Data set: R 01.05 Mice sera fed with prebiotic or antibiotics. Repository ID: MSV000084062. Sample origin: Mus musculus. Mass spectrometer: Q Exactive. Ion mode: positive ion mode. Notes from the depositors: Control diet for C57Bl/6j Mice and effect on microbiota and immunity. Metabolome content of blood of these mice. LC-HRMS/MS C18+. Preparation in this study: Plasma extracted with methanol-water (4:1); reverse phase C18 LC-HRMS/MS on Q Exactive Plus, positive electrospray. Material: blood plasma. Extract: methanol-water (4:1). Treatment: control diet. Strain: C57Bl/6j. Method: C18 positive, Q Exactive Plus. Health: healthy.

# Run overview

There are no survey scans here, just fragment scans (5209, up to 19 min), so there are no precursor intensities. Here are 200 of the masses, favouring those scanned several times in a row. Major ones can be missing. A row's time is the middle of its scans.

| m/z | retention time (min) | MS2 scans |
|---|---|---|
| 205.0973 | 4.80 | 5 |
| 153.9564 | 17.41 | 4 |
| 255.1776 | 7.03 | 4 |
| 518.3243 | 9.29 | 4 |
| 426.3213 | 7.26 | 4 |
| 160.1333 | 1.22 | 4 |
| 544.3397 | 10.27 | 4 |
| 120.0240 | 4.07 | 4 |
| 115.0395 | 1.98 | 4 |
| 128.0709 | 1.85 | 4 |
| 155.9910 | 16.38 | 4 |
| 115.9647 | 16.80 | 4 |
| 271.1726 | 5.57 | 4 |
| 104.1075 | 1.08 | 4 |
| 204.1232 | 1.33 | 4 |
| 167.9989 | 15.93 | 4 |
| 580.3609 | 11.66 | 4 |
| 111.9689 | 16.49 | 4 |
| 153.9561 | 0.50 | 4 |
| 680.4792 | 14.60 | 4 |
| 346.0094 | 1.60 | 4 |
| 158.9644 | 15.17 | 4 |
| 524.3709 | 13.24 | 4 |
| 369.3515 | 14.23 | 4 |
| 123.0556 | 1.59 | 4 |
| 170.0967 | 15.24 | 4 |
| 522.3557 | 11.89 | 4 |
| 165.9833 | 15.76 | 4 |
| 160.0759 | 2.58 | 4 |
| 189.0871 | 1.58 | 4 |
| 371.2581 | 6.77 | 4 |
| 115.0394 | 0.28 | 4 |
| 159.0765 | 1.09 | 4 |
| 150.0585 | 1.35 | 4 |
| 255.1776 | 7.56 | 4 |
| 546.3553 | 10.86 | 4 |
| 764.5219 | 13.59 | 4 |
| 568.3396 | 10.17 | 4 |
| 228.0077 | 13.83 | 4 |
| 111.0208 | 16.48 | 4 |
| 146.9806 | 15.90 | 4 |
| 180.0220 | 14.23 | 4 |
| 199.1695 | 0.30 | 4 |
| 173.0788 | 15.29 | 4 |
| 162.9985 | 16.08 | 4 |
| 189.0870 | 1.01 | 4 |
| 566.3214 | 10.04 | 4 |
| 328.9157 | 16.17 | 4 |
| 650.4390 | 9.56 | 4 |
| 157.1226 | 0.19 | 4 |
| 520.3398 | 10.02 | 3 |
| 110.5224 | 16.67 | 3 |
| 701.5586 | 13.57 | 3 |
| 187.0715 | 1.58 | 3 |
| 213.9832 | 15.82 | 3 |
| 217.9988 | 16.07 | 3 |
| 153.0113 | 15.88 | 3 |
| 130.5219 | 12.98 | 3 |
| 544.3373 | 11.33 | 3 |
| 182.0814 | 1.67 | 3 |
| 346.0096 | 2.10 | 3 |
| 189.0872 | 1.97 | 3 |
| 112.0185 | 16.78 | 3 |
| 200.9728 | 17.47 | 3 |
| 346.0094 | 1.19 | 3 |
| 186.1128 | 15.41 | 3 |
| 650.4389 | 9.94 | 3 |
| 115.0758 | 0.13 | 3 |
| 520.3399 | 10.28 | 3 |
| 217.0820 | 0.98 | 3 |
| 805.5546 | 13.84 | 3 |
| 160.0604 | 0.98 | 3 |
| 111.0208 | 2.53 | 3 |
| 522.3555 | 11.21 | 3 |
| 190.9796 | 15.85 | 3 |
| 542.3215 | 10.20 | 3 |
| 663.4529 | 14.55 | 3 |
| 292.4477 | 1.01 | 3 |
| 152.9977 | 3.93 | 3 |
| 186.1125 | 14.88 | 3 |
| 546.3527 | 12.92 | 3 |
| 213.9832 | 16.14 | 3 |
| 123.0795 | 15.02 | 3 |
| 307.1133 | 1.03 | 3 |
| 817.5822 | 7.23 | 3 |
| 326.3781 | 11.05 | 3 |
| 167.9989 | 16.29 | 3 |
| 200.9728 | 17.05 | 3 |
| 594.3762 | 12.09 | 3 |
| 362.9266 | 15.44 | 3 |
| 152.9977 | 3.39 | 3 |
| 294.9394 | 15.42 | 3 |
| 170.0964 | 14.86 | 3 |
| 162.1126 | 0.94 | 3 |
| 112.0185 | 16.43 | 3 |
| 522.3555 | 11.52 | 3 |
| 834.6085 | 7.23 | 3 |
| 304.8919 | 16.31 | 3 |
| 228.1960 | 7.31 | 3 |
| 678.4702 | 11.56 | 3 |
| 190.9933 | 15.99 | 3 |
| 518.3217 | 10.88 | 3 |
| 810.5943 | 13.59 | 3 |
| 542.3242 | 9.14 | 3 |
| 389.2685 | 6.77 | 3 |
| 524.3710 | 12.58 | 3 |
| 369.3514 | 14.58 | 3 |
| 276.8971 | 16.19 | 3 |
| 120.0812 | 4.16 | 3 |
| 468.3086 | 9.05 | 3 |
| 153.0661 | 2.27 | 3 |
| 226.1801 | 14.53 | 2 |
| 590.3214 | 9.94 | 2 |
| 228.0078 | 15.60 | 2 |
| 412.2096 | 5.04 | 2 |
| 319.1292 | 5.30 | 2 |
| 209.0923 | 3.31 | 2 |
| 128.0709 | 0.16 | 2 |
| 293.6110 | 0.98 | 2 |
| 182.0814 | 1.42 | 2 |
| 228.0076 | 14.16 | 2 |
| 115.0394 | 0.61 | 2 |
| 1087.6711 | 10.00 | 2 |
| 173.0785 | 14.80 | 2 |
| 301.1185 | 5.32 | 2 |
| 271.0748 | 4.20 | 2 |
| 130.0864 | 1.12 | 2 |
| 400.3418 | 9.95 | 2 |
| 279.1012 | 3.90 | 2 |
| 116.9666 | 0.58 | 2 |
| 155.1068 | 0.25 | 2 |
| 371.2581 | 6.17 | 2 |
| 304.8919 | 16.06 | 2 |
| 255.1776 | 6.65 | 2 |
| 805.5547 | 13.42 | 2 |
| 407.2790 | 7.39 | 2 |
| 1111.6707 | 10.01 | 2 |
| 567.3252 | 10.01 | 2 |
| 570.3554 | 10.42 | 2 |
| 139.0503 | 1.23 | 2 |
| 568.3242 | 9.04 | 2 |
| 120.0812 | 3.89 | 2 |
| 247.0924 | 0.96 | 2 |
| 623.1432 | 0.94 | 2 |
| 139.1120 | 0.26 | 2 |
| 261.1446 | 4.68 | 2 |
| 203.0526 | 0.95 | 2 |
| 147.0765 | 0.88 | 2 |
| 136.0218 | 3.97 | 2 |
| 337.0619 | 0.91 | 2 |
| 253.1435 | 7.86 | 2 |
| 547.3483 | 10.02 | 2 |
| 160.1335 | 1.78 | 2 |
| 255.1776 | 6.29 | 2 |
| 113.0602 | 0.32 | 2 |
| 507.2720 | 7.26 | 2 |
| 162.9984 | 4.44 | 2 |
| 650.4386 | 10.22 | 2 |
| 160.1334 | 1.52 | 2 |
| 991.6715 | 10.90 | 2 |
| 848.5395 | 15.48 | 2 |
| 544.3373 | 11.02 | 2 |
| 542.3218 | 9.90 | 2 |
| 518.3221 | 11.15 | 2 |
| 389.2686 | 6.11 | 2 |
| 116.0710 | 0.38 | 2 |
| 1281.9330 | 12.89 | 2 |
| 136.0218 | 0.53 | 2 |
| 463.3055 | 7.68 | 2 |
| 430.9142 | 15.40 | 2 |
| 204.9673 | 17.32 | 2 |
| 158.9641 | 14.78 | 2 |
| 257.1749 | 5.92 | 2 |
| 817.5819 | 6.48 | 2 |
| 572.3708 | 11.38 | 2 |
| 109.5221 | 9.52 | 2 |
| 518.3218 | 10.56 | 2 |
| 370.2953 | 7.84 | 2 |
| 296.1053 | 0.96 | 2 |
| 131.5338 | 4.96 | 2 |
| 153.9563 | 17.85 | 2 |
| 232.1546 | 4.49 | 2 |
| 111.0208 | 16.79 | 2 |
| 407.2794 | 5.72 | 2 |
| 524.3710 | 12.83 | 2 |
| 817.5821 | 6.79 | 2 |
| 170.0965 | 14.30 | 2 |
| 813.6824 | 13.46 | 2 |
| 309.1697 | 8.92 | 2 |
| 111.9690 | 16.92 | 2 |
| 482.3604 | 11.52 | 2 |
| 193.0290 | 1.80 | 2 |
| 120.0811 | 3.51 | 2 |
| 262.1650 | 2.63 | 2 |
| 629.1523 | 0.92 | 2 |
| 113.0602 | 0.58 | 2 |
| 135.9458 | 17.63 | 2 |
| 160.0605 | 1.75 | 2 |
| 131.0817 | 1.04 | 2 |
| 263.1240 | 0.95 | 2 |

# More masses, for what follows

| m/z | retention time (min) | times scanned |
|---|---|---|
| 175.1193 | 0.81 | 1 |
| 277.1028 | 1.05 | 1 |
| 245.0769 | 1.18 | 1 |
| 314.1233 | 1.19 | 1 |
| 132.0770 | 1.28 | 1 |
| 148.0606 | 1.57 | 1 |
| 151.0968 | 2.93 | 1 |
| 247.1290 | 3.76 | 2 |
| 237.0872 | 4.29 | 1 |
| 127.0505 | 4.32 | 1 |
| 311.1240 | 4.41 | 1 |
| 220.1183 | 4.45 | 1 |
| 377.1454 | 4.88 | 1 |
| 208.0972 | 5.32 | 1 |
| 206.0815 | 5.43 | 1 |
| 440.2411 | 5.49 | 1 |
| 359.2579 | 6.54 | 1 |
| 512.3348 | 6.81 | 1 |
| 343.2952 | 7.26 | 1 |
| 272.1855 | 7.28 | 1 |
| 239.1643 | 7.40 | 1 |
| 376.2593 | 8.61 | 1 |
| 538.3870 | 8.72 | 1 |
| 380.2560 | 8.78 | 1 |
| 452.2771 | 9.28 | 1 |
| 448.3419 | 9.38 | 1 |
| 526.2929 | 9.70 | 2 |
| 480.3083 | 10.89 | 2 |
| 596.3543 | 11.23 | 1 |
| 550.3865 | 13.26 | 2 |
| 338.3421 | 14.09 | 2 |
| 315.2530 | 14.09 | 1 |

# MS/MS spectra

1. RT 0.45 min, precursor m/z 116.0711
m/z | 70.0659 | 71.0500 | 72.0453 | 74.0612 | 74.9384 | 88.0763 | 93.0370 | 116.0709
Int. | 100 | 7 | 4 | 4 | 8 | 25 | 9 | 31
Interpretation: [M+H]+ of C5H9NO2; probably Proline, O=C(O)C1CCCN1 or a near isomer.
Peaks: m/z 116.0709 C5H10NO2+ (precursor); m/z 88.0763 C4H10NO+ (CO lost); m/z 72.0453 C3H6NO+ (C2H4O lost); m/z 71.0500 C4H7O+ (CH3NO lost); m/z 70.0659 C4H8N+ (CH2O2 lost)
Chance of each structure for C5H9NO2 [M+H]+: Proline, O=C(O)C1CCCN1: 0.36; not listed: 0.64

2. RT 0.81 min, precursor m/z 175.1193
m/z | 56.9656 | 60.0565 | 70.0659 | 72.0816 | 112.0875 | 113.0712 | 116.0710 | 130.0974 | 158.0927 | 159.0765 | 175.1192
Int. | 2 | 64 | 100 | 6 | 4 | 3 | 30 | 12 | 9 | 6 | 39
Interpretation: Neutral formula C6H14N4O2 ([M+H]+); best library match Arginine, SMILES N=C(N)NCCCC(N)C(=O)O. No standard was run, so an isomer is possible. Class: Organic acids and derivatives / Carboxylic acids and derivatives.
Peaks: m/z 175.1192 C6H15N4O2+ (precursor); m/z 158.0927 C6H12N3O2+ (NH3 lost); m/z 130.0974 C5H12N3O+ (CH3NO lost); m/z 116.0710 C5H10NO2+ from *CCCC(N)C(=O)O; m/z 112.0875 C5H10N3+ (CH5NO2 lost); m/z 72.0816 C4H10N+; m/z 70.0659 C4H8N+

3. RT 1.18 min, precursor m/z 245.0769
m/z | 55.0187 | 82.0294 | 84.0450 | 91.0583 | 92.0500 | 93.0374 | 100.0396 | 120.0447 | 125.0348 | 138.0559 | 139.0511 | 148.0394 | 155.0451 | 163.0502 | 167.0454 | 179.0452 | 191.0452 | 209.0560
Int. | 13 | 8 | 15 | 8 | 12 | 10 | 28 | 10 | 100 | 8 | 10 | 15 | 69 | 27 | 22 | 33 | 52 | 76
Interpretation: [M+H]+ of C9H12N2O6, probably Pseudouridine, O=c1[nH]cc(C2OC(CO)C(O)C2O)c(=O)[nH]1.
Peaks: m/z 209.0560 C9H9N2O4+ (2 H2O lost); m/z 191.0452 C9H7N2O3+ (3 H2O lost); m/z 179.0452 C8H7N2O3+; m/z 167.0454 C7H7N2O3+ (C2H6O3 lost); m/z 163.0502 C8H7N2O2+; m/z 155.0451 C6H7N2O3+ (C3H6O3 lost); m/z 148.0394 C8H6NO2+; m/z 139.0511 C6H7N2O2+; m/z 138.0559 C7H8NO2+; m/z 125.0348 C5H5N2O2+; m/z 120.0447 C7H6NO+; m/z 100.0396 C4H6NO2+; m/z 92.0500 C6H6N+; m/z 84.0450 C4H6NO+; m/z 82.0294 C4H4NO+; m/z 55.0187 C3H3O+
Chance of each structure for C9H12N2O6 [M+H]+: Pseudouridine, O=c1[nH]cc(C2OC(CO)C(O)C2O)c(=O)[nH]1: 0.86; not listed: 0.14

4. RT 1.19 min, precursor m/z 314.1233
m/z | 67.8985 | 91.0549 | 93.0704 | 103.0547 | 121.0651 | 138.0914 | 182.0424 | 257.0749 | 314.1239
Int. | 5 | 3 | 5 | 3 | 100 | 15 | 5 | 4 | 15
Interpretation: Tentatively Tyramine glucuronide, NCCc1ccc(OC2OC(C(=O)O)C(O)C(O)C2O)cc1 or a related isomer (C14H19NO7, [M+H]+). Likely class: Organooxygen compounds.
Peaks: m/z 314.1239 C14H20NO7+ (precursor); m/z 138.0914 C8H12NO+; m/z 121.0651 C8H9O+; m/z 93.0704 C7H9+
Chance of each structure for C14H19NO7 [M+H]+: Tyramine glucuronide, NCCc1ccc(OC2OC(C(=O)O)C(O)C(O)C2O)cc1: 0.15; not listed: 0.85

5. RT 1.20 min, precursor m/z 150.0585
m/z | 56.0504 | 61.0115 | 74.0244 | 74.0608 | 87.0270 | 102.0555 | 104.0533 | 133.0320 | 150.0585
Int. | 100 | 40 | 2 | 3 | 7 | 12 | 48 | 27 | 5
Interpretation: [M+H]+, C5H11NO2S, C(CSC)C(N)C(=O)O, Methionine [level 2]. Compound class: Organic acids and derivatives / Carboxylic acids and derivatives.
Peaks: m/z 150.0585 C5H12NO2S+ (precursor); m/z 133.0320 C5H9O2S+ (NH3 lost); m/z 104.0533 C4H10NS+ (CH2O2 lost); m/z 102.0555 C4H8NO2+ (CH4S lost); m/z 87.0270 C4H7S+ (CH5NO2 lost); m/z 74.0608 C3H8NO+ (C2H4OS lost); m/z 74.0244 C2H4NO2+ (C3H8S lost); m/z 61.0115 C2H5S+ (C3H7NO2 lost); m/z 56.0504 C3H6N+ (C2H6O2S lost)

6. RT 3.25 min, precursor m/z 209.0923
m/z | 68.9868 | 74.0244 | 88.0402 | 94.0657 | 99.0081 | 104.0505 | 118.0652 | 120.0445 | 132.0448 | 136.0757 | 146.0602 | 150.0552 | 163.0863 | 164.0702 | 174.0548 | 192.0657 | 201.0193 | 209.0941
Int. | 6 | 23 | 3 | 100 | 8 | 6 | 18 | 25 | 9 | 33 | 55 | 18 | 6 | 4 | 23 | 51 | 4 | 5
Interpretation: [M+H]+, C10H12N2O3, Nc1ccccc1C(=O)CC(N)C(=O)O, Kynurenine [level 2] Stereochemistry is not determined. Belongs to Organooxygen compounds.
Peaks: m/z 209.0941 C10H13N2O3+ (precursor); m/z 192.0657 C10H10NO3+ (NH3 lost); m/z 174.0548 C10H8NO2+ (H2O + NH3 lost); m/z 163.0863 C9H11N2O+ (CH2O2 lost); m/z 150.0552 C8H8NO2+ (C2H5NO lost); m/z 146.0602 C9H8NO+ (CH5NO2 lost); m/z 136.0757 C8H10NO+ from *CC(=O)c1ccccc1N; m/z 132.0448 C8H6NO+ (C2H7NO2 lost); m/z 120.0445 C7H6NO+ from *C(=O)c1ccccc1N; m/z 118.0652 C8H8N+ (C2H5NO3 lost); m/z 104.0505 C7H6N+; m/z 99.0081 C4H3O3+; m/z 94.0657 C6H8N+ from *c1ccccc1N; m/z 88.0402 C3H6NO2+; m/z 74.0244 C2H4NO2+

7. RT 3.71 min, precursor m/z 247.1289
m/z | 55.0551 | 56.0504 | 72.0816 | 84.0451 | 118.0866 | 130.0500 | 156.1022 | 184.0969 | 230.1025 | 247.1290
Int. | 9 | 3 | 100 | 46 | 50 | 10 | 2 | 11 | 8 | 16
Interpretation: [M+H]+ of C10H18N2O5, probably gamma-glutamylvaline, CC(C)C(NC(=O)CCC(N)C(=O)O)C(=O)O. Likely class: Carboxylic acids and derivatives.
Peaks: m/z 247.1290 C10H19N2O5+ (precursor); m/z 230.1025 C10H16NO5+ (NH3 lost); m/z 184.0969 C9H14NO3+ (CH5NO2 lost); m/z 130.0500 C5H8NO3+ from *C(=O)CCC(N)C(=O)O; m/z 118.0866 C5H12NO2+ from *NC(C(=O)O)C(C)C; m/z 84.0451 C4H6NO+; m/z 72.0816 C4H10N+ valine immonium; m/z 55.0551 C4H7+
Chance of each structure for C10H18N2O5 [M+H]+: gamma-glutamylvaline, CC(C)C(NC(=O)CCC(N)C(=O)O)C(=O)O: 0.71; 2-amino-5-[[(1S)-1-carboxybutyl]amino]-5-oxopentanoic acid, CCCC(NC(=O)CCC(N)C(=O)O)C(=O)O: 0.04; not listed: 0.25

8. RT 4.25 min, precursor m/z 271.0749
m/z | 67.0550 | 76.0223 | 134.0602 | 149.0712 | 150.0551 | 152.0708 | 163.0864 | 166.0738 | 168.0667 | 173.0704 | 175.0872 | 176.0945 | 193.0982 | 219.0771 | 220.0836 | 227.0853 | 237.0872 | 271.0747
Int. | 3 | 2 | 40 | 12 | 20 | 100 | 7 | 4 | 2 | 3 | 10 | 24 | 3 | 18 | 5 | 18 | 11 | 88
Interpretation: Tentatively Cc1ncc(CO)c(C2NC(C(=O)O)CS2)c1O (C11H14N2O4S, [M+H]+). Likely class: Carboxylic acids and derivatives.
Peaks: m/z 271.0747 C11H15N2O4S+ (precursor); m/z 237.0872 C11H13N2O4+ (H2S lost); m/z 227.0853 C10H15N2O2S+ (CO2 lost); m/z 219.0771 C11H11N2O3+; m/z 176.0945 C10H12N2O+•; m/z 175.0872 C10H11N2O+ (CH4O3S lost); m/z 163.0864 C9H11N2O+; m/z 152.0708 C8H10NO2+; m/z 150.0551 C8H8NO2+; m/z 149.0712 C8H9N2O+; m/z 134.0602 C8H8NO+
Chance of each structure for C11H14N2O4S [M+H]+: Cc1ncc(CO)c(C2NC(C(=O)O)CS2)c1O: 0.56; Cc1ncc(CO)c(C=NC(CS)C(=O)O)c1O (in silico): 0.07; not listed: 0.37

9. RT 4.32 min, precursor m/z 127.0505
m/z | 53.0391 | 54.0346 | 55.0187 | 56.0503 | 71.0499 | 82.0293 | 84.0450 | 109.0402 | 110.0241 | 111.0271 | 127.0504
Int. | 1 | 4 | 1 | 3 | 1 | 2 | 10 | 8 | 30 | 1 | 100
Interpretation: [M+H]+ of Thymine (C5H6N2O2); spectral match. c1(C)c[nH]c(=O)[nH]c1=O. (Organoheterocyclic compounds > Diazines).
Peaks: m/z 127.0504 C5H7N2O2+ (precursor); m/z 110.0241 C5H4NO2+ (NH3 lost); m/z 109.0402 C5H5N2O+ (H2O lost); m/z 84.0450 C4H6NO+ (HNCO lost); m/z 82.0293 C4H4NO+ (CH3NO lost); m/z 56.0503 C3H6N+ (C2HNO2 lost); m/z 54.0346 C3H4N+ (C2H3NO2 lost)

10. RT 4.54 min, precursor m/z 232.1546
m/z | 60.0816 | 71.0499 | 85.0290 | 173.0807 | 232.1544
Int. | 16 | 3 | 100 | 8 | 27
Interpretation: [M]+ of CAR 4:0, C11H22NO4; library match, given at the level the spectrum supports. Belongs to acylcarnitine.
Peaks: m/z 232.1544 C11H22NO4+ (precursor); m/z 173.0807 C8H13O4+ (C3H9N lost); m/z 85.0290 C4H5O2+; m/z 71.0499 C4H7O+; m/z 60.0816 C3H10N+

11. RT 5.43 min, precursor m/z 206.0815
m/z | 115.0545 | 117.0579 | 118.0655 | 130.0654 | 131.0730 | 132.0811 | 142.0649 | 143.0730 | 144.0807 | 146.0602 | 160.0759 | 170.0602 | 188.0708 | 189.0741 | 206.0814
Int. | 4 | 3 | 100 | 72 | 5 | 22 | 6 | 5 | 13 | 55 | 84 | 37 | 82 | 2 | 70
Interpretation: C11H11NO3, seen as [M+H]+. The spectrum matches Indolelactic acid, OC(Cc1c[nH]c2ccccc12)C(=O)O (MSI level 2). Class: Indoles and derivatives.
Peaks: m/z 206.0814 C11H12NO3+ (precursor); m/z 188.0708 C11H10NO2+ (H2O lost); m/z 170.0602 C11H8NO+ (2 H2O lost); m/z 160.0759 C10H10NO+ (CH2O2 lost); m/z 146.0602 C9H8NO+ (C2H4O2 lost); m/z 144.0807 C10H10N+ (CH2O3 lost); m/z 142.0649 C10H8N+ (CH2O2 + H2O lost); m/z 132.0811 C9H10N+ from *Cc1c[nH]c2ccccc12; m/z 130.0654 C9H8N+ indolylmethyl (quinolinium); m/z 118.0655 C8H8N+ from *c1c[nH]c2ccccc12; m/z 115.0545 C9H7+ (C2H5NO3 lost)

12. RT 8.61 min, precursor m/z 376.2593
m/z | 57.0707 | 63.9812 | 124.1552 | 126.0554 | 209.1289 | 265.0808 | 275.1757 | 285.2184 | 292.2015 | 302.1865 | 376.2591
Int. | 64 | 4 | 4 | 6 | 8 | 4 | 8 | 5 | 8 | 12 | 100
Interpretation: [M+H]+ of C21H33N3O3, probably CC(C)(C)C(=O)Nc1cc(NC(=O)C(C)(C)C)cc(NC(=O)C(C)(C)C)c1. Likely class: Benzene and substituted derivatives.
Peaks: m/z 376.2591 C21H34N3O3+ (precursor); m/z 285.2184 C15H29N2O3+ (C6H5N lost); m/z 275.1757 C16H23N2O2+ from *c1cc(NC(=O)C(C)(C)C)cc(NC(=O)C(C)(C)C)c1; m/z 209.1289 C11H17N2O2+; m/z 126.0554 C6H8NO2+; m/z 57.0707 C4H9+ from *C(C)(C)C
Chance of each structure for C21H33N3O3 [M+H]+: CC(C)(C)C(=O)Nc1cc(NC(=O)C(C)(C)C)cc(NC(=O)C(C)(C)C)c1: 0.72; not listed: 0.28

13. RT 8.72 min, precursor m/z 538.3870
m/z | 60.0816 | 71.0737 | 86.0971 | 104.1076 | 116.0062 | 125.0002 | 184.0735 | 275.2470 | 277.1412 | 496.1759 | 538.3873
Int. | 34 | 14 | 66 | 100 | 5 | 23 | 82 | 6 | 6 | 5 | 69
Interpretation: Level 3: LPC 19:0 | C27H56NO7P | [M+H]+.
Peaks: m/z 538.3873 C27H57NO7P+ (precursor); m/z 184.0735 C5H15NO4P+; m/z 125.0002 C2H6O4P+; m/z 104.1076 C5H14NO+; m/z 86.0971 C5H12N+; m/z 60.0816 C3H10N+

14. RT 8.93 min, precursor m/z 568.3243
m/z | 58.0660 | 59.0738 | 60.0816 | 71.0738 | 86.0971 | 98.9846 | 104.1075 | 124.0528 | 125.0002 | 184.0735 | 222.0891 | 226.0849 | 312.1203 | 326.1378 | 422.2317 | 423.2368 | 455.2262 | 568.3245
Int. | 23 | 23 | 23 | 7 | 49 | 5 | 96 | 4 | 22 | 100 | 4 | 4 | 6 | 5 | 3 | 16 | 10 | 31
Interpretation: Tentatively the lipid PC 18:1;O2 (C26H50NO10P, [M+H]+).
Peaks: m/z 568.3245 C26H51NO10P+ (precursor); m/z 326.1378 C12H25NO7P+; m/z 226.0849 C7H17NO5P+; m/z 184.0735 C5H15NO4P+; m/z 125.0002 C2H6O4P+; m/z 104.1075 C5H14NO+; m/z 98.9846 H4O4P+; m/z 86.0971 C5H12N+; m/z 60.0816 C3H10N+; m/z 58.0660 C3H8N+

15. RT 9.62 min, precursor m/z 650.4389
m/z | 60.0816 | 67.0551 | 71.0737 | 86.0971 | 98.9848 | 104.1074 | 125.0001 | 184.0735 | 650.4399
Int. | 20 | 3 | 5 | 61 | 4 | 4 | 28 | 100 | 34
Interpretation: Likely the lipid PC 25:1;O (C33H65NO9P, [M]+).
Peaks: m/z 650.4399 C33H65NO9P+ (precursor); m/z 184.0735 C5H15NO4P+; m/z 125.0001 C2H6O4P+; m/z 104.1074 C5H14NO+; m/z 98.9848 H4O4P+; m/z 86.0971 C5H12N+; m/z 60.0816 C3H10N+

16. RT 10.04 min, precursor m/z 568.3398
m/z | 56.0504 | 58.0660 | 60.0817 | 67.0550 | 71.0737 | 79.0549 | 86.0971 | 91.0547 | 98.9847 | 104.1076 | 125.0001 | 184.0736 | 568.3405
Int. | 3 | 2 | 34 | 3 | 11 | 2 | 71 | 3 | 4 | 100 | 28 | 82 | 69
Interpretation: lysophosphatidylcholine; LPC 22:6; C30H50NO7P; [M+H]+. Double-bond position and branching are not determined.
Peaks: m/z 568.3405 C30H51NO7P+ (precursor); m/z 184.0736 C5H15NO4P+; m/z 125.0001 C2H6O4P+; m/z 104.1076 C5H14NO+; m/z 86.0971 C5H12N+; m/z 60.0817 C3H10N+

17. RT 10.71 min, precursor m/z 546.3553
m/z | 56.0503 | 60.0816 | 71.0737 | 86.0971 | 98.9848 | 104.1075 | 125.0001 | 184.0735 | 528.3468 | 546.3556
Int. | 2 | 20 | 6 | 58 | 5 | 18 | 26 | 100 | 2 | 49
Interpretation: Lipid: LPC 20:3 (C28H52NO7P, [M+H]+). Double-bond position and branching are not determined.
Peaks: m/z 546.3556 C28H53NO7P+ (precursor); m/z 184.0735 C5H15NO4P+; m/z 125.0001 C2H6O4P+; m/z 104.1075 C5H14NO+; m/z 98.9848 H4O4P+; m/z 86.0971 C5H12N+; m/z 60.0816 C3H10N+

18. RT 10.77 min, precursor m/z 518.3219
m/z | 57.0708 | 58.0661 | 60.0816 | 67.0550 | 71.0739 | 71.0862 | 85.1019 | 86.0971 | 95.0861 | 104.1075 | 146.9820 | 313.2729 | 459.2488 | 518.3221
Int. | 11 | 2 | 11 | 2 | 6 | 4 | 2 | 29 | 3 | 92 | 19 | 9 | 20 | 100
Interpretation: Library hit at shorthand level: LPC 16:0 | C24H50NO7P | [M+Na]+. Branching and the place of the chain on the backbone are not determined. Class: lysophosphatidylcholine.
Peaks: m/z 518.3221 C24H50NNaO7P+ (precursor); m/z 459.2488 C21H41NaO7P+ (C3H9N lost); m/z 146.9820 C2H5NaO4P+; m/z 104.1075 C5H14NO+; m/z 95.0861 C7H11+; m/z 86.0971 C5H12N+; m/z 85.1019 C6H13+; m/z 71.0862 C5H11+; m/z 67.0550 C5H7+; m/z 60.0816 C3H10N+; m/z 57.0708 C4H9+

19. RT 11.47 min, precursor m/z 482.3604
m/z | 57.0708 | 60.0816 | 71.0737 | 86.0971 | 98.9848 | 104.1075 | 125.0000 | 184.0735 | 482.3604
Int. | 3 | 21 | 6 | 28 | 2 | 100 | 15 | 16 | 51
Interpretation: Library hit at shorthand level: LPC O-16:0 | C24H52NO6P | [M+H]+. Compound class: ether lysophosphatidylcholine.
Peaks: m/z 482.3604 C24H53NO6P+ (precursor); m/z 184.0735 C5H15NO4P+; m/z 125.0000 C2H6O4P+; m/z 104.1075 C5H14NO+; m/z 86.0971 C5H12N+; m/z 60.0816 C3H10N+; m/z 57.0708 C4H9+

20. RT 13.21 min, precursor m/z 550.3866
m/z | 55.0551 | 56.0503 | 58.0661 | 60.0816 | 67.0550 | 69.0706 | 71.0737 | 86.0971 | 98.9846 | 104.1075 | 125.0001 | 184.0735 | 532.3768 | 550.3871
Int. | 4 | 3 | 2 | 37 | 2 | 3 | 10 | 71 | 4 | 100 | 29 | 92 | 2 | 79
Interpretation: Fragments are those of a lysophosphatidylcholine. Mass fits LPC 20:1, C28H56NO7P, as [M+H]+. The chain is known only by its carbons and double bonds.
Peaks: m/z 550.3871 C28H57NO7P+ (precursor); m/z 184.0735 C5H15NO4P+; m/z 125.0001 C2H6O4P+; m/z 104.1075 C5H14NO+; m/z 98.9846 H4O4P+; m/z 86.0971 C5H12N+; m/z 60.0816 C3H10N+

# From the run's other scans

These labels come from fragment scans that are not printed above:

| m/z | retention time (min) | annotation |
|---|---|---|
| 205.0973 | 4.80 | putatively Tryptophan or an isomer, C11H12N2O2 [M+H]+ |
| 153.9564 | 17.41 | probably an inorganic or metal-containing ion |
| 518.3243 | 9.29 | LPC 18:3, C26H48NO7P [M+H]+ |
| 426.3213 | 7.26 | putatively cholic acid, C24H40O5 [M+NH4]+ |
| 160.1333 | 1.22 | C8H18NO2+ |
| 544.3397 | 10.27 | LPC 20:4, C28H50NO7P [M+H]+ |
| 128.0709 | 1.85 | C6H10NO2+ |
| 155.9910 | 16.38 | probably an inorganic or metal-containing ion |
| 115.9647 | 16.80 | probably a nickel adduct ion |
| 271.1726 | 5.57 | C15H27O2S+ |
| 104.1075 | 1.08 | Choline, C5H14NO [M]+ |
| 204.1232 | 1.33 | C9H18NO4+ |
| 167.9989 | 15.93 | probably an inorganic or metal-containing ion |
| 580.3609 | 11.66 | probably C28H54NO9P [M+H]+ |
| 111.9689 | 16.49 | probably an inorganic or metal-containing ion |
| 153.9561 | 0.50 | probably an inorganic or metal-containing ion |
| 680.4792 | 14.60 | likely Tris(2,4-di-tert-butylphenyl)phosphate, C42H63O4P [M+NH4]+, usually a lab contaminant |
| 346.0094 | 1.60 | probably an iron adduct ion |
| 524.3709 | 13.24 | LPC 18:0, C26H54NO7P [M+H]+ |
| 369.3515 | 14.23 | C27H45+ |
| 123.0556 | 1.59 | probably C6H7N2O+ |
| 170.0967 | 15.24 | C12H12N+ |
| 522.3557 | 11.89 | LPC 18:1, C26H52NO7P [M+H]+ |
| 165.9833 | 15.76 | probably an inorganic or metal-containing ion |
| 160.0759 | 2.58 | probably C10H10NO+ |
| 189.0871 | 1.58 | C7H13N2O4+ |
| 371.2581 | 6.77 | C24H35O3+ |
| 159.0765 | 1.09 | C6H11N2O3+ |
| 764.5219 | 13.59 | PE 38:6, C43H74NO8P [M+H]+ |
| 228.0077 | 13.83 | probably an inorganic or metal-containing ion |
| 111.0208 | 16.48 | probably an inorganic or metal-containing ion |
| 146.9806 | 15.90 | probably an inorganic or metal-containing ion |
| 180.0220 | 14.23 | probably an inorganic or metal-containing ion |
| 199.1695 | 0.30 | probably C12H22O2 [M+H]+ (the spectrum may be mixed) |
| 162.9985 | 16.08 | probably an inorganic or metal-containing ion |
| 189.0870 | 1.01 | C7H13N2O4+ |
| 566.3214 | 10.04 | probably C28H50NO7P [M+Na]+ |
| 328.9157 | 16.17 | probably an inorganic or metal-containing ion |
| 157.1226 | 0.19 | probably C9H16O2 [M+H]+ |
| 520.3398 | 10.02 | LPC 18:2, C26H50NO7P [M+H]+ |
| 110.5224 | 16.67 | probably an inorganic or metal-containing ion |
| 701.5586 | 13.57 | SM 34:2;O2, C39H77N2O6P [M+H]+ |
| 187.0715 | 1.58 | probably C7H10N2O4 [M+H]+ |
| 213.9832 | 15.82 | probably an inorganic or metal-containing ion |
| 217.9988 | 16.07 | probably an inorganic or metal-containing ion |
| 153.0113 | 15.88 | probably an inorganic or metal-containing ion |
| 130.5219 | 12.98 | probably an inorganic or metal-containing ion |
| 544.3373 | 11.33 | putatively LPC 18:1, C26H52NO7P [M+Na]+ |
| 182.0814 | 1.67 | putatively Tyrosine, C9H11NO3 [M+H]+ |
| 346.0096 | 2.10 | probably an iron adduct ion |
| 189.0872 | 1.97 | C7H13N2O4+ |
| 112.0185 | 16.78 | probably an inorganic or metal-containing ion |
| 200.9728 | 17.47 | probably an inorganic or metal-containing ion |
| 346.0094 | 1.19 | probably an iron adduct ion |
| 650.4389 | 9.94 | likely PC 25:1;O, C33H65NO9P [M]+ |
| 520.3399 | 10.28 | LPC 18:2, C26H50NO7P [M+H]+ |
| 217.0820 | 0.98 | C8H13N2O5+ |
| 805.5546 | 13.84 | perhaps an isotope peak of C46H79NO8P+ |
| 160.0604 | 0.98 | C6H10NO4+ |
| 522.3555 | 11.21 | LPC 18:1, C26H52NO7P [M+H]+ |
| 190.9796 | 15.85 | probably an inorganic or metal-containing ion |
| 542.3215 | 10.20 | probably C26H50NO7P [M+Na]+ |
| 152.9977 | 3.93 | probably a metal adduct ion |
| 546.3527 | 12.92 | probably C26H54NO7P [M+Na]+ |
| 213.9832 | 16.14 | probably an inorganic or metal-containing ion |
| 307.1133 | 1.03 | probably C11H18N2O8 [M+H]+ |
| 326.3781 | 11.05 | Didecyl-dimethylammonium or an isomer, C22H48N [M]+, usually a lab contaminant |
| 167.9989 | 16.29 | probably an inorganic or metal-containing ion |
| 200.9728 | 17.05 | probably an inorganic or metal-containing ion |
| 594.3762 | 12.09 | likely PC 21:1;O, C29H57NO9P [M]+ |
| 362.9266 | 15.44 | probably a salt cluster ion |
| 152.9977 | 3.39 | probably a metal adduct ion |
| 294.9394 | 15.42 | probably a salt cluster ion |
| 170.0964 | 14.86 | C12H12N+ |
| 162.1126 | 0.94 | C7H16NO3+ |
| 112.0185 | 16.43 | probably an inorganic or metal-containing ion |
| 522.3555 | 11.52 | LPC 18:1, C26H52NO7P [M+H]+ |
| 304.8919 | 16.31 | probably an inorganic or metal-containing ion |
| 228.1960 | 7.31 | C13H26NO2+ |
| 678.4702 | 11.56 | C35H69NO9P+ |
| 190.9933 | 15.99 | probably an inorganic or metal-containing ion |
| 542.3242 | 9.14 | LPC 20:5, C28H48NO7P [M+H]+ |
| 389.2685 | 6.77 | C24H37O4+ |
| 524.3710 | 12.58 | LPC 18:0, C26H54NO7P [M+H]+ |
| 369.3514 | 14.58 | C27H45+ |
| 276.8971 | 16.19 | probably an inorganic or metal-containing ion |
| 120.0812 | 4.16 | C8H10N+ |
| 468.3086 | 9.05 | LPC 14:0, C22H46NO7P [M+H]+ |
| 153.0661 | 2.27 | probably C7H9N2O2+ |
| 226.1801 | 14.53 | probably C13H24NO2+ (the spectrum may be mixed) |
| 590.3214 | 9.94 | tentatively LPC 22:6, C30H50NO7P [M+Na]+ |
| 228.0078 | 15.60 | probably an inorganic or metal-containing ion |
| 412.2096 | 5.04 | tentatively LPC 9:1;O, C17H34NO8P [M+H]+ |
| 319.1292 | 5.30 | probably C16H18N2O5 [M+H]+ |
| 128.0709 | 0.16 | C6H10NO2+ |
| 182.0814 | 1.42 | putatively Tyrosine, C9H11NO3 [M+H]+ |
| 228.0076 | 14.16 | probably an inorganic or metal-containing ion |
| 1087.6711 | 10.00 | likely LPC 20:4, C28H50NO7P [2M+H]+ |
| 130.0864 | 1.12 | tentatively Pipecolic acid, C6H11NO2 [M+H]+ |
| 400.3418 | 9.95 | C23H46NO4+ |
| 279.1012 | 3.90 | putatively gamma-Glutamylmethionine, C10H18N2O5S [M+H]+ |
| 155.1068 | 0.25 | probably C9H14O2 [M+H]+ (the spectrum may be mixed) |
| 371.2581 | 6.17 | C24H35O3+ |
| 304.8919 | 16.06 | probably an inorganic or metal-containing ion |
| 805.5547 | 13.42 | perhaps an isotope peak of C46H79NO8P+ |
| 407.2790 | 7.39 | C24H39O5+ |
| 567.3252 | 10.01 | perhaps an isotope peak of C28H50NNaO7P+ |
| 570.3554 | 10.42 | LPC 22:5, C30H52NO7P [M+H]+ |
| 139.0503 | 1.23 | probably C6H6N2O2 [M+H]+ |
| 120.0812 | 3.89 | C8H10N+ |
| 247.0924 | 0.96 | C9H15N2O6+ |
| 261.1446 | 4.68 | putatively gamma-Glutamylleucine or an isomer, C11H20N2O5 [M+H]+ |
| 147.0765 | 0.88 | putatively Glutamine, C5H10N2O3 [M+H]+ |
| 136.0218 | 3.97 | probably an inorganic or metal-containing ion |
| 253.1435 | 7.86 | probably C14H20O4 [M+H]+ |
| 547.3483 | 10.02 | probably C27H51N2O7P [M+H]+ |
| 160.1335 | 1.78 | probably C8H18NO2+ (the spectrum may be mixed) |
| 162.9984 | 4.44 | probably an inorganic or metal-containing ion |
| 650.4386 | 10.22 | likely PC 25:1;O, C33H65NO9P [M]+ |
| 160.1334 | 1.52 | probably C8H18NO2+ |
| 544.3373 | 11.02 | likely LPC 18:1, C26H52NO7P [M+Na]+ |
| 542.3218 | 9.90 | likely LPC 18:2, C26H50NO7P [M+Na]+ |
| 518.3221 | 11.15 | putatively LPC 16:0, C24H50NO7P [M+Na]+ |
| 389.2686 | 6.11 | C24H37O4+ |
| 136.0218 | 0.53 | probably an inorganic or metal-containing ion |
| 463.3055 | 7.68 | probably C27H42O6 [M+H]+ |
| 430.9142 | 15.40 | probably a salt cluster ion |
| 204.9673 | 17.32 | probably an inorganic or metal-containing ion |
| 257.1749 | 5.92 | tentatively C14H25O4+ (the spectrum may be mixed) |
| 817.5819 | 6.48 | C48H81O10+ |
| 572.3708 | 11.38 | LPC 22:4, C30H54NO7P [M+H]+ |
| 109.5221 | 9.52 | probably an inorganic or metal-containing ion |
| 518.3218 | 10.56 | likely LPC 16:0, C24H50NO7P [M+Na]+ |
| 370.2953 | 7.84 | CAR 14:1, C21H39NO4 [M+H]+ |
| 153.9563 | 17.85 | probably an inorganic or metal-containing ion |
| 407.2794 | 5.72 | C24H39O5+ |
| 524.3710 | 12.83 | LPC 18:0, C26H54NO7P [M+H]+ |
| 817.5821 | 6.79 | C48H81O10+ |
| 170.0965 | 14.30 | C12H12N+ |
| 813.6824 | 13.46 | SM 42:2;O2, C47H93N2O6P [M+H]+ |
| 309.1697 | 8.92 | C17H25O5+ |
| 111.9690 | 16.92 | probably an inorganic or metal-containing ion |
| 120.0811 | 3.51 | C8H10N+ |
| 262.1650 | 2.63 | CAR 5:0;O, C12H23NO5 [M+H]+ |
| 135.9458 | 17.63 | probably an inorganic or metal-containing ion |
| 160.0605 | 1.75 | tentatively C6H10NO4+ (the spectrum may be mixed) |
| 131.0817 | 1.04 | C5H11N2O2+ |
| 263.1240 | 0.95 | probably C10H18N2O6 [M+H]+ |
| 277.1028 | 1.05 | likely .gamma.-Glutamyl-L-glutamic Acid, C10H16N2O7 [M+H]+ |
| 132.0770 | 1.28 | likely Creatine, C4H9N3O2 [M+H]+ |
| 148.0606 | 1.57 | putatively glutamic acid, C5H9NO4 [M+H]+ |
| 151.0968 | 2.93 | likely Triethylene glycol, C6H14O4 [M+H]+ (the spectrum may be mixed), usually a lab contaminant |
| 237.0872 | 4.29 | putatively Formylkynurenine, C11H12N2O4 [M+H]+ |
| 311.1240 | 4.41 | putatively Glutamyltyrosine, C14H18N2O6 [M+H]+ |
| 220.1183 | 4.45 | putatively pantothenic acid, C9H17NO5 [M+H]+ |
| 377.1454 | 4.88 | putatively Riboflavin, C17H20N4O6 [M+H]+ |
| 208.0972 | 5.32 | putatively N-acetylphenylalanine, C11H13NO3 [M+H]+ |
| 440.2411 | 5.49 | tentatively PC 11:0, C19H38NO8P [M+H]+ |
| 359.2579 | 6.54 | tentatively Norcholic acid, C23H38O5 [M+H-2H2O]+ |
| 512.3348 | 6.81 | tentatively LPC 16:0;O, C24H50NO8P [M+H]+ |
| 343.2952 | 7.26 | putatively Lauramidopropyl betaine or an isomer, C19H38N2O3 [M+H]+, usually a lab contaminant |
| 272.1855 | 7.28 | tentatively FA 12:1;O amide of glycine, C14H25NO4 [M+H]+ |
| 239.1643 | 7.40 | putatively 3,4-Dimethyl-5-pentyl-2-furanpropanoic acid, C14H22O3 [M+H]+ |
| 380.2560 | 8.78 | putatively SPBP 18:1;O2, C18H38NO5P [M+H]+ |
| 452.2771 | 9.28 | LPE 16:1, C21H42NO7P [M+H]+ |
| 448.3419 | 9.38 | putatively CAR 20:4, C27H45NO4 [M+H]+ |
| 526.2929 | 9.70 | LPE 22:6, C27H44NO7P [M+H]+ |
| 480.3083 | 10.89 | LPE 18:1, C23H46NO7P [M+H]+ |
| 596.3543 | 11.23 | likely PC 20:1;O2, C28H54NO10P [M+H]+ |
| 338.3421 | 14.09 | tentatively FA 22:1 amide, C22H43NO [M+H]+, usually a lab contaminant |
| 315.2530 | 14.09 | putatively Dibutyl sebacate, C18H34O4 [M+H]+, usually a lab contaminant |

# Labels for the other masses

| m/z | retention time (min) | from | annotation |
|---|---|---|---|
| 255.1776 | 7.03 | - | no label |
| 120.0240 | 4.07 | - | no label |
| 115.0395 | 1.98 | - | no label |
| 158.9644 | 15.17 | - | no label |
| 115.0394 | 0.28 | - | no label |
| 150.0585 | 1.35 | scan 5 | putatively Methionine, C5H11NO2S [M+H]+ |
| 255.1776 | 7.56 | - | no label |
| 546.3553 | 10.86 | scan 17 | LPC 20:3, C28H52NO7P [M+H]+ |
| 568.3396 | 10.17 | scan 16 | LPC 22:6, C30H50NO7P [M+H]+ |
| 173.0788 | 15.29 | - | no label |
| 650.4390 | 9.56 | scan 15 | likely PC 25:1;O, C33H65NO9P [M]+ |
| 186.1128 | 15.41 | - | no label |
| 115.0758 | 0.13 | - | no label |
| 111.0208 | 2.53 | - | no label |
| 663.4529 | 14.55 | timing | probably [M+H]+ of the molecule that gives 680.4792 (likely Tris(2,4-di-tert-butylphenyl)phosphate), usually a lab contaminant |
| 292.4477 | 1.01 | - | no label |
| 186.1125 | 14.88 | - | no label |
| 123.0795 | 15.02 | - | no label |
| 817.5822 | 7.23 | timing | probably [2M+H]+ of the molecule that gives 426.3213 (putatively cholic acid) |
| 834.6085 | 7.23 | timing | probably [2M+NH4]+ of the molecule that gives 426.3213 (putatively cholic acid) |
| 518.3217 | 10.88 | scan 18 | putatively LPC 16:0, C24H50NO7P [M+Na]+ |
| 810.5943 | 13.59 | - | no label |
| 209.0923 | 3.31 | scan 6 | putatively Kynurenine, C10H12N2O3 [M+H]+ |
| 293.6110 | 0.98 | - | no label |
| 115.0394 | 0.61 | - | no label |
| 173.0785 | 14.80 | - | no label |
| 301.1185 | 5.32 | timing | probably [M+H-H2O]+ of the molecule that gives 319.1292 (C16H18N2O5) |
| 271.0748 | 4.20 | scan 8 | tentatively Cc1ncc(CO)c(C2NC(C(=O)O)CS2)c1O, C11H14N2O4S [M+H]+ |
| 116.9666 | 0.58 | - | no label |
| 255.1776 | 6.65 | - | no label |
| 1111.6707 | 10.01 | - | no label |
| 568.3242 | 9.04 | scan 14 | tentatively PC 18:1;O2, C26H50NO10P [M+H]+ |
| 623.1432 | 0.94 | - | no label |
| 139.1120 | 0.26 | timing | probably [M+H-H2O]+ of the molecule that gives 157.1226 (C9H16O2) |
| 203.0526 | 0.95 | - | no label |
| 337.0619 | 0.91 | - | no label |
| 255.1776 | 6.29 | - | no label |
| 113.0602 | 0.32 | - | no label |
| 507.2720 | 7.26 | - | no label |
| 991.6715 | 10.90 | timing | probably [2M+H]+ of the molecule that gives 518.3217 (putatively LPC 16:0) |
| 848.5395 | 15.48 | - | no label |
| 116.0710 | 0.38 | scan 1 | likely Proline or an isomer, C5H9NO2 [M+H]+ |
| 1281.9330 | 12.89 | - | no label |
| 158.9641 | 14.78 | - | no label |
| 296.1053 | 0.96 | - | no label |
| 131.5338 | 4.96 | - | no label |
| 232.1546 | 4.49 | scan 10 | putatively CAR 4:0, C11H22NO4 [M]+ |
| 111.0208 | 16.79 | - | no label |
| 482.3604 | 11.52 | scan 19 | putatively LPC O-16:0, C24H52NO6P [M+H]+ |
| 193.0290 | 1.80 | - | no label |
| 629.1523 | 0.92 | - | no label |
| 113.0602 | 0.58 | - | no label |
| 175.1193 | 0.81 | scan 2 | putatively Arginine, C6H14N4O2 [M+H]+ |
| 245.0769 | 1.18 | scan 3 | likely Pseudouridine, C9H12N2O6 [M+H]+ |
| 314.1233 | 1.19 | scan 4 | tentatively Tyramine glucuronide or an isomer, C14H19NO7 [M+H]+ |
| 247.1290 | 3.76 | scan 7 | likely gamma-glutamylvaline, C10H18N2O5 [M+H]+ |
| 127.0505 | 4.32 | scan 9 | putatively Thymine, C5H6N2O2 [M+H]+ |
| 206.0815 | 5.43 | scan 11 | putatively Indolelactic acid, C11H11NO3 [M+H]+ |
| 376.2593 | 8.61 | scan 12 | likely CC(C)(C)C(=O)Nc1cc(NC(=O)C(C)(C)C)cc(NC(=O)C(C)(C)C)c1, C21H33N3O3 [M+H]+, usually a lab contaminant |
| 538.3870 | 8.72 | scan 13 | LPC 19:0, C27H56NO7P [M+H]+ |
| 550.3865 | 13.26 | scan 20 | LPC 20:1, C28H56NO7P [M+H]+ |

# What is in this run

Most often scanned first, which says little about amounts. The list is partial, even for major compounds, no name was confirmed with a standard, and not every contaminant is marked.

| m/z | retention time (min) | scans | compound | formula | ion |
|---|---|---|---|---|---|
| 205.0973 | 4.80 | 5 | putatively Tryptophan or an isomer | C11H12N2O2 | [M+H]+ |
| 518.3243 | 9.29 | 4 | LPC 18:3 | C26H48NO7P | [M+H]+ |
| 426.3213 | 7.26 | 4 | putatively cholic acid | C24H40O5 | [M+NH4]+ |
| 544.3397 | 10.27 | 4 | LPC 20:4 | C28H50NO7P | [M+H]+ |
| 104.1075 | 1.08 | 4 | Choline | C5H14NO | [M]+ |
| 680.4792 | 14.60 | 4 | likely Tris(2,4-di-tert-butylphenyl)phosphate, usually a lab contaminant | C42H63O4P | [M+NH4]+ |
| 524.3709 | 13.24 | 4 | LPC 18:0 | C26H54NO7P | [M+H]+ |
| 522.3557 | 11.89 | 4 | LPC 18:1 | C26H52NO7P | [M+H]+ |
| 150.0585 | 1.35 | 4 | putatively Methionine | C5H11NO2S | [M+H]+ |
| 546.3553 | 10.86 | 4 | LPC 20:3 | C28H52NO7P | [M+H]+ |
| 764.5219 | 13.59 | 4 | PE 38:6 | C43H74NO8P | [M+H]+ |
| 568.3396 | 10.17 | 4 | LPC 22:6 | C30H50NO7P | [M+H]+ |
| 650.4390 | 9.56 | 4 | likely PC 25:1;O | C33H65NO9P | [M]+ |
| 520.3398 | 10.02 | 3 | LPC 18:2 | C26H50NO7P | [M+H]+ |
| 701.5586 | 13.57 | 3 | SM 34:2;O2 | C39H77N2O6P | [M+H]+ |
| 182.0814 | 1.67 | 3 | putatively Tyrosine | C9H11NO3 | [M+H]+ |
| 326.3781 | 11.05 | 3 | Didecyl-dimethylammonium or an isomer, usually a lab contaminant | C22H48N | [M]+ |
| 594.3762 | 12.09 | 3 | likely PC 21:1;O | C29H57NO9P | [M]+ |
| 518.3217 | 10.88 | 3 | putatively LPC 16:0 | C24H50NO7P | [M+Na]+ |
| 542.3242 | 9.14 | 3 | LPC 20:5 | C28H48NO7P | [M+H]+ |
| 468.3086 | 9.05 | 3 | LPC 14:0 | C22H46NO7P | [M+H]+ |
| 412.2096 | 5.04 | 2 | tentatively LPC 9:1;O | C17H34NO8P | [M+H]+ |
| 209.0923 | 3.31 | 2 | putatively Kynurenine | C10H12N2O3 | [M+H]+ |
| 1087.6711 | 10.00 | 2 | likely LPC 20:4 | C28H50NO7P | [2M+H]+ |
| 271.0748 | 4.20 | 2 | tentatively Cc1ncc(CO)c(C2NC(C(=O)O)CS2)c1O | C11H14N2O4S | [M+H]+ |
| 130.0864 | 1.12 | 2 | tentatively Pipecolic acid | C6H11NO2 | [M+H]+ |
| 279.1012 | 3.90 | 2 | putatively gamma-Glutamylmethionine | C10H18N2O5S | [M+H]+ |
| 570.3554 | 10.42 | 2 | LPC 22:5 | C30H52NO7P | [M+H]+ |
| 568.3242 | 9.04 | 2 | tentatively PC 18:1;O2 | C26H50NO10P | [M+H]+ |
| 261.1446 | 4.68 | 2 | putatively gamma-Glutamylleucine or an isomer | C11H20N2O5 | [M+H]+ |
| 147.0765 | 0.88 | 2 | putatively Glutamine | C5H10N2O3 | [M+H]+ |
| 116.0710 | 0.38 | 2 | likely Proline or an isomer | C5H9NO2 | [M+H]+ |
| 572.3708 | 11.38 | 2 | LPC 22:4 | C30H54NO7P | [M+H]+ |
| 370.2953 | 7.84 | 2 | CAR 14:1 | C21H39NO4 | [M+H]+ |
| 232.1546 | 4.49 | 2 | putatively CAR 4:0 | C11H22NO4 | [M]+ |
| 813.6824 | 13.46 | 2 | SM 42:2;O2 | C47H93N2O6P | [M+H]+ |
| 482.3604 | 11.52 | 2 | putatively LPC O-16:0 | C24H52NO6P | [M+H]+ |
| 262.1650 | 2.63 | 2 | CAR 5:0;O | C12H23NO5 | [M+H]+ |
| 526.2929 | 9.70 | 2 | LPE 22:6 | C27H44NO7P | [M+H]+ |
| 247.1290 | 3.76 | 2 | likely gamma-glutamylvaline | C10H18N2O5 | [M+H]+ |
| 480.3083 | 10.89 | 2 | LPE 18:1 | C23H46NO7P | [M+H]+ |
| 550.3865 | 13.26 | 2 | LPC 20:1 | C28H56NO7P | [M+H]+ |
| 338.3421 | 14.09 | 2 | tentatively FA 22:1 amide, usually a lab contaminant | C22H43NO | [M+H]+ |
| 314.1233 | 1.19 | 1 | tentatively Tyramine glucuronide or an isomer | C14H19NO7 | [M+H]+ |
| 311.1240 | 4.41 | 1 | putatively Glutamyltyrosine | C14H18N2O6 | [M+H]+ |
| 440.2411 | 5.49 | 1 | tentatively PC 11:0 | C19H38NO8P | [M+H]+ |
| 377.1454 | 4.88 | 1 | putatively Riboflavin | C17H20N4O6 | [M+H]+ |
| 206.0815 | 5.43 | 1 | putatively Indolelactic acid | C11H11NO3 | [M+H]+ |
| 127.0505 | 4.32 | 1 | putatively Thymine | C5H6N2O2 | [M+H]+ |
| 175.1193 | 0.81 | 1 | putatively Arginine | C6H14N4O2 | [M+H]+ |
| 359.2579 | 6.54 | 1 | tentatively Norcholic acid | C23H38O5 | [M+H-2H2O]+ |
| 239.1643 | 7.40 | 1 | putatively 3,4-Dimethyl-5-pentyl-2-furanpropanoic acid | C14H22O3 | [M+H]+ |
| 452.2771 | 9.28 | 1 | LPE 16:1 | C21H42NO7P | [M+H]+ |
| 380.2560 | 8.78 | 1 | putatively SPBP 18:1;O2 | C18H38NO5P | [M+H]+ |
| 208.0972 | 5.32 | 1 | putatively N-acetylphenylalanine | C11H13NO3 | [M+H]+ |
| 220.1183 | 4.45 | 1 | putatively pantothenic acid | C9H17NO5 | [M+H]+ |
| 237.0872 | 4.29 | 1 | putatively Formylkynurenine | C11H12N2O4 | [M+H]+ |
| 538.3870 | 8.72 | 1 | LPC 19:0 | C27H56NO7P | [M+H]+ |
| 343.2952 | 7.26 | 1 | putatively Lauramidopropyl betaine or an isomer, usually a lab contaminant | C19H38N2O3 | [M+H]+ |
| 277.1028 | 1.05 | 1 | likely .gamma.-Glutamyl-L-glutamic Acid | C10H16N2O7 | [M+H]+ |
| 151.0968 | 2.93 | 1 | likely Triethylene glycol (the spectrum may be mixed), usually a lab contaminant | C6H14O4 | [M+H]+ |
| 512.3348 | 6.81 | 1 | tentatively LPC 16:0;O | C24H50NO8P | [M+H]+ |
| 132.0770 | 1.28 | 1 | likely Creatine | C4H9N3O2 | [M+H]+ |
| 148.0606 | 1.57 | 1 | putatively glutamic acid | C5H9NO4 | [M+H]+ |
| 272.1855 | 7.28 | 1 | tentatively FA 12:1;O amide of glycine | C14H25NO4 | [M+H]+ |
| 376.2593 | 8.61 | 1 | likely CC(C)(C)C(=O)Nc1cc(NC(=O)C(C)(C)C)cc(NC(=O)C(C)(C)C)c1, usually a lab contaminant | C21H33N3O3 | [M+H]+ |
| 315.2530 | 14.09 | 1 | putatively Dibutyl sebacate, usually a lab contaminant | C18H34O4 | [M+H]+ |
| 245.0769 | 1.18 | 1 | likely Pseudouridine | C9H12N2O6 | [M+H]+ |
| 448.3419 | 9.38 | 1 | putatively CAR 20:4 | C27H45NO4 | [M+H]+ |
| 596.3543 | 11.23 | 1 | likely PC 20:1;O2 | C28H54NO10P | [M+H]+ |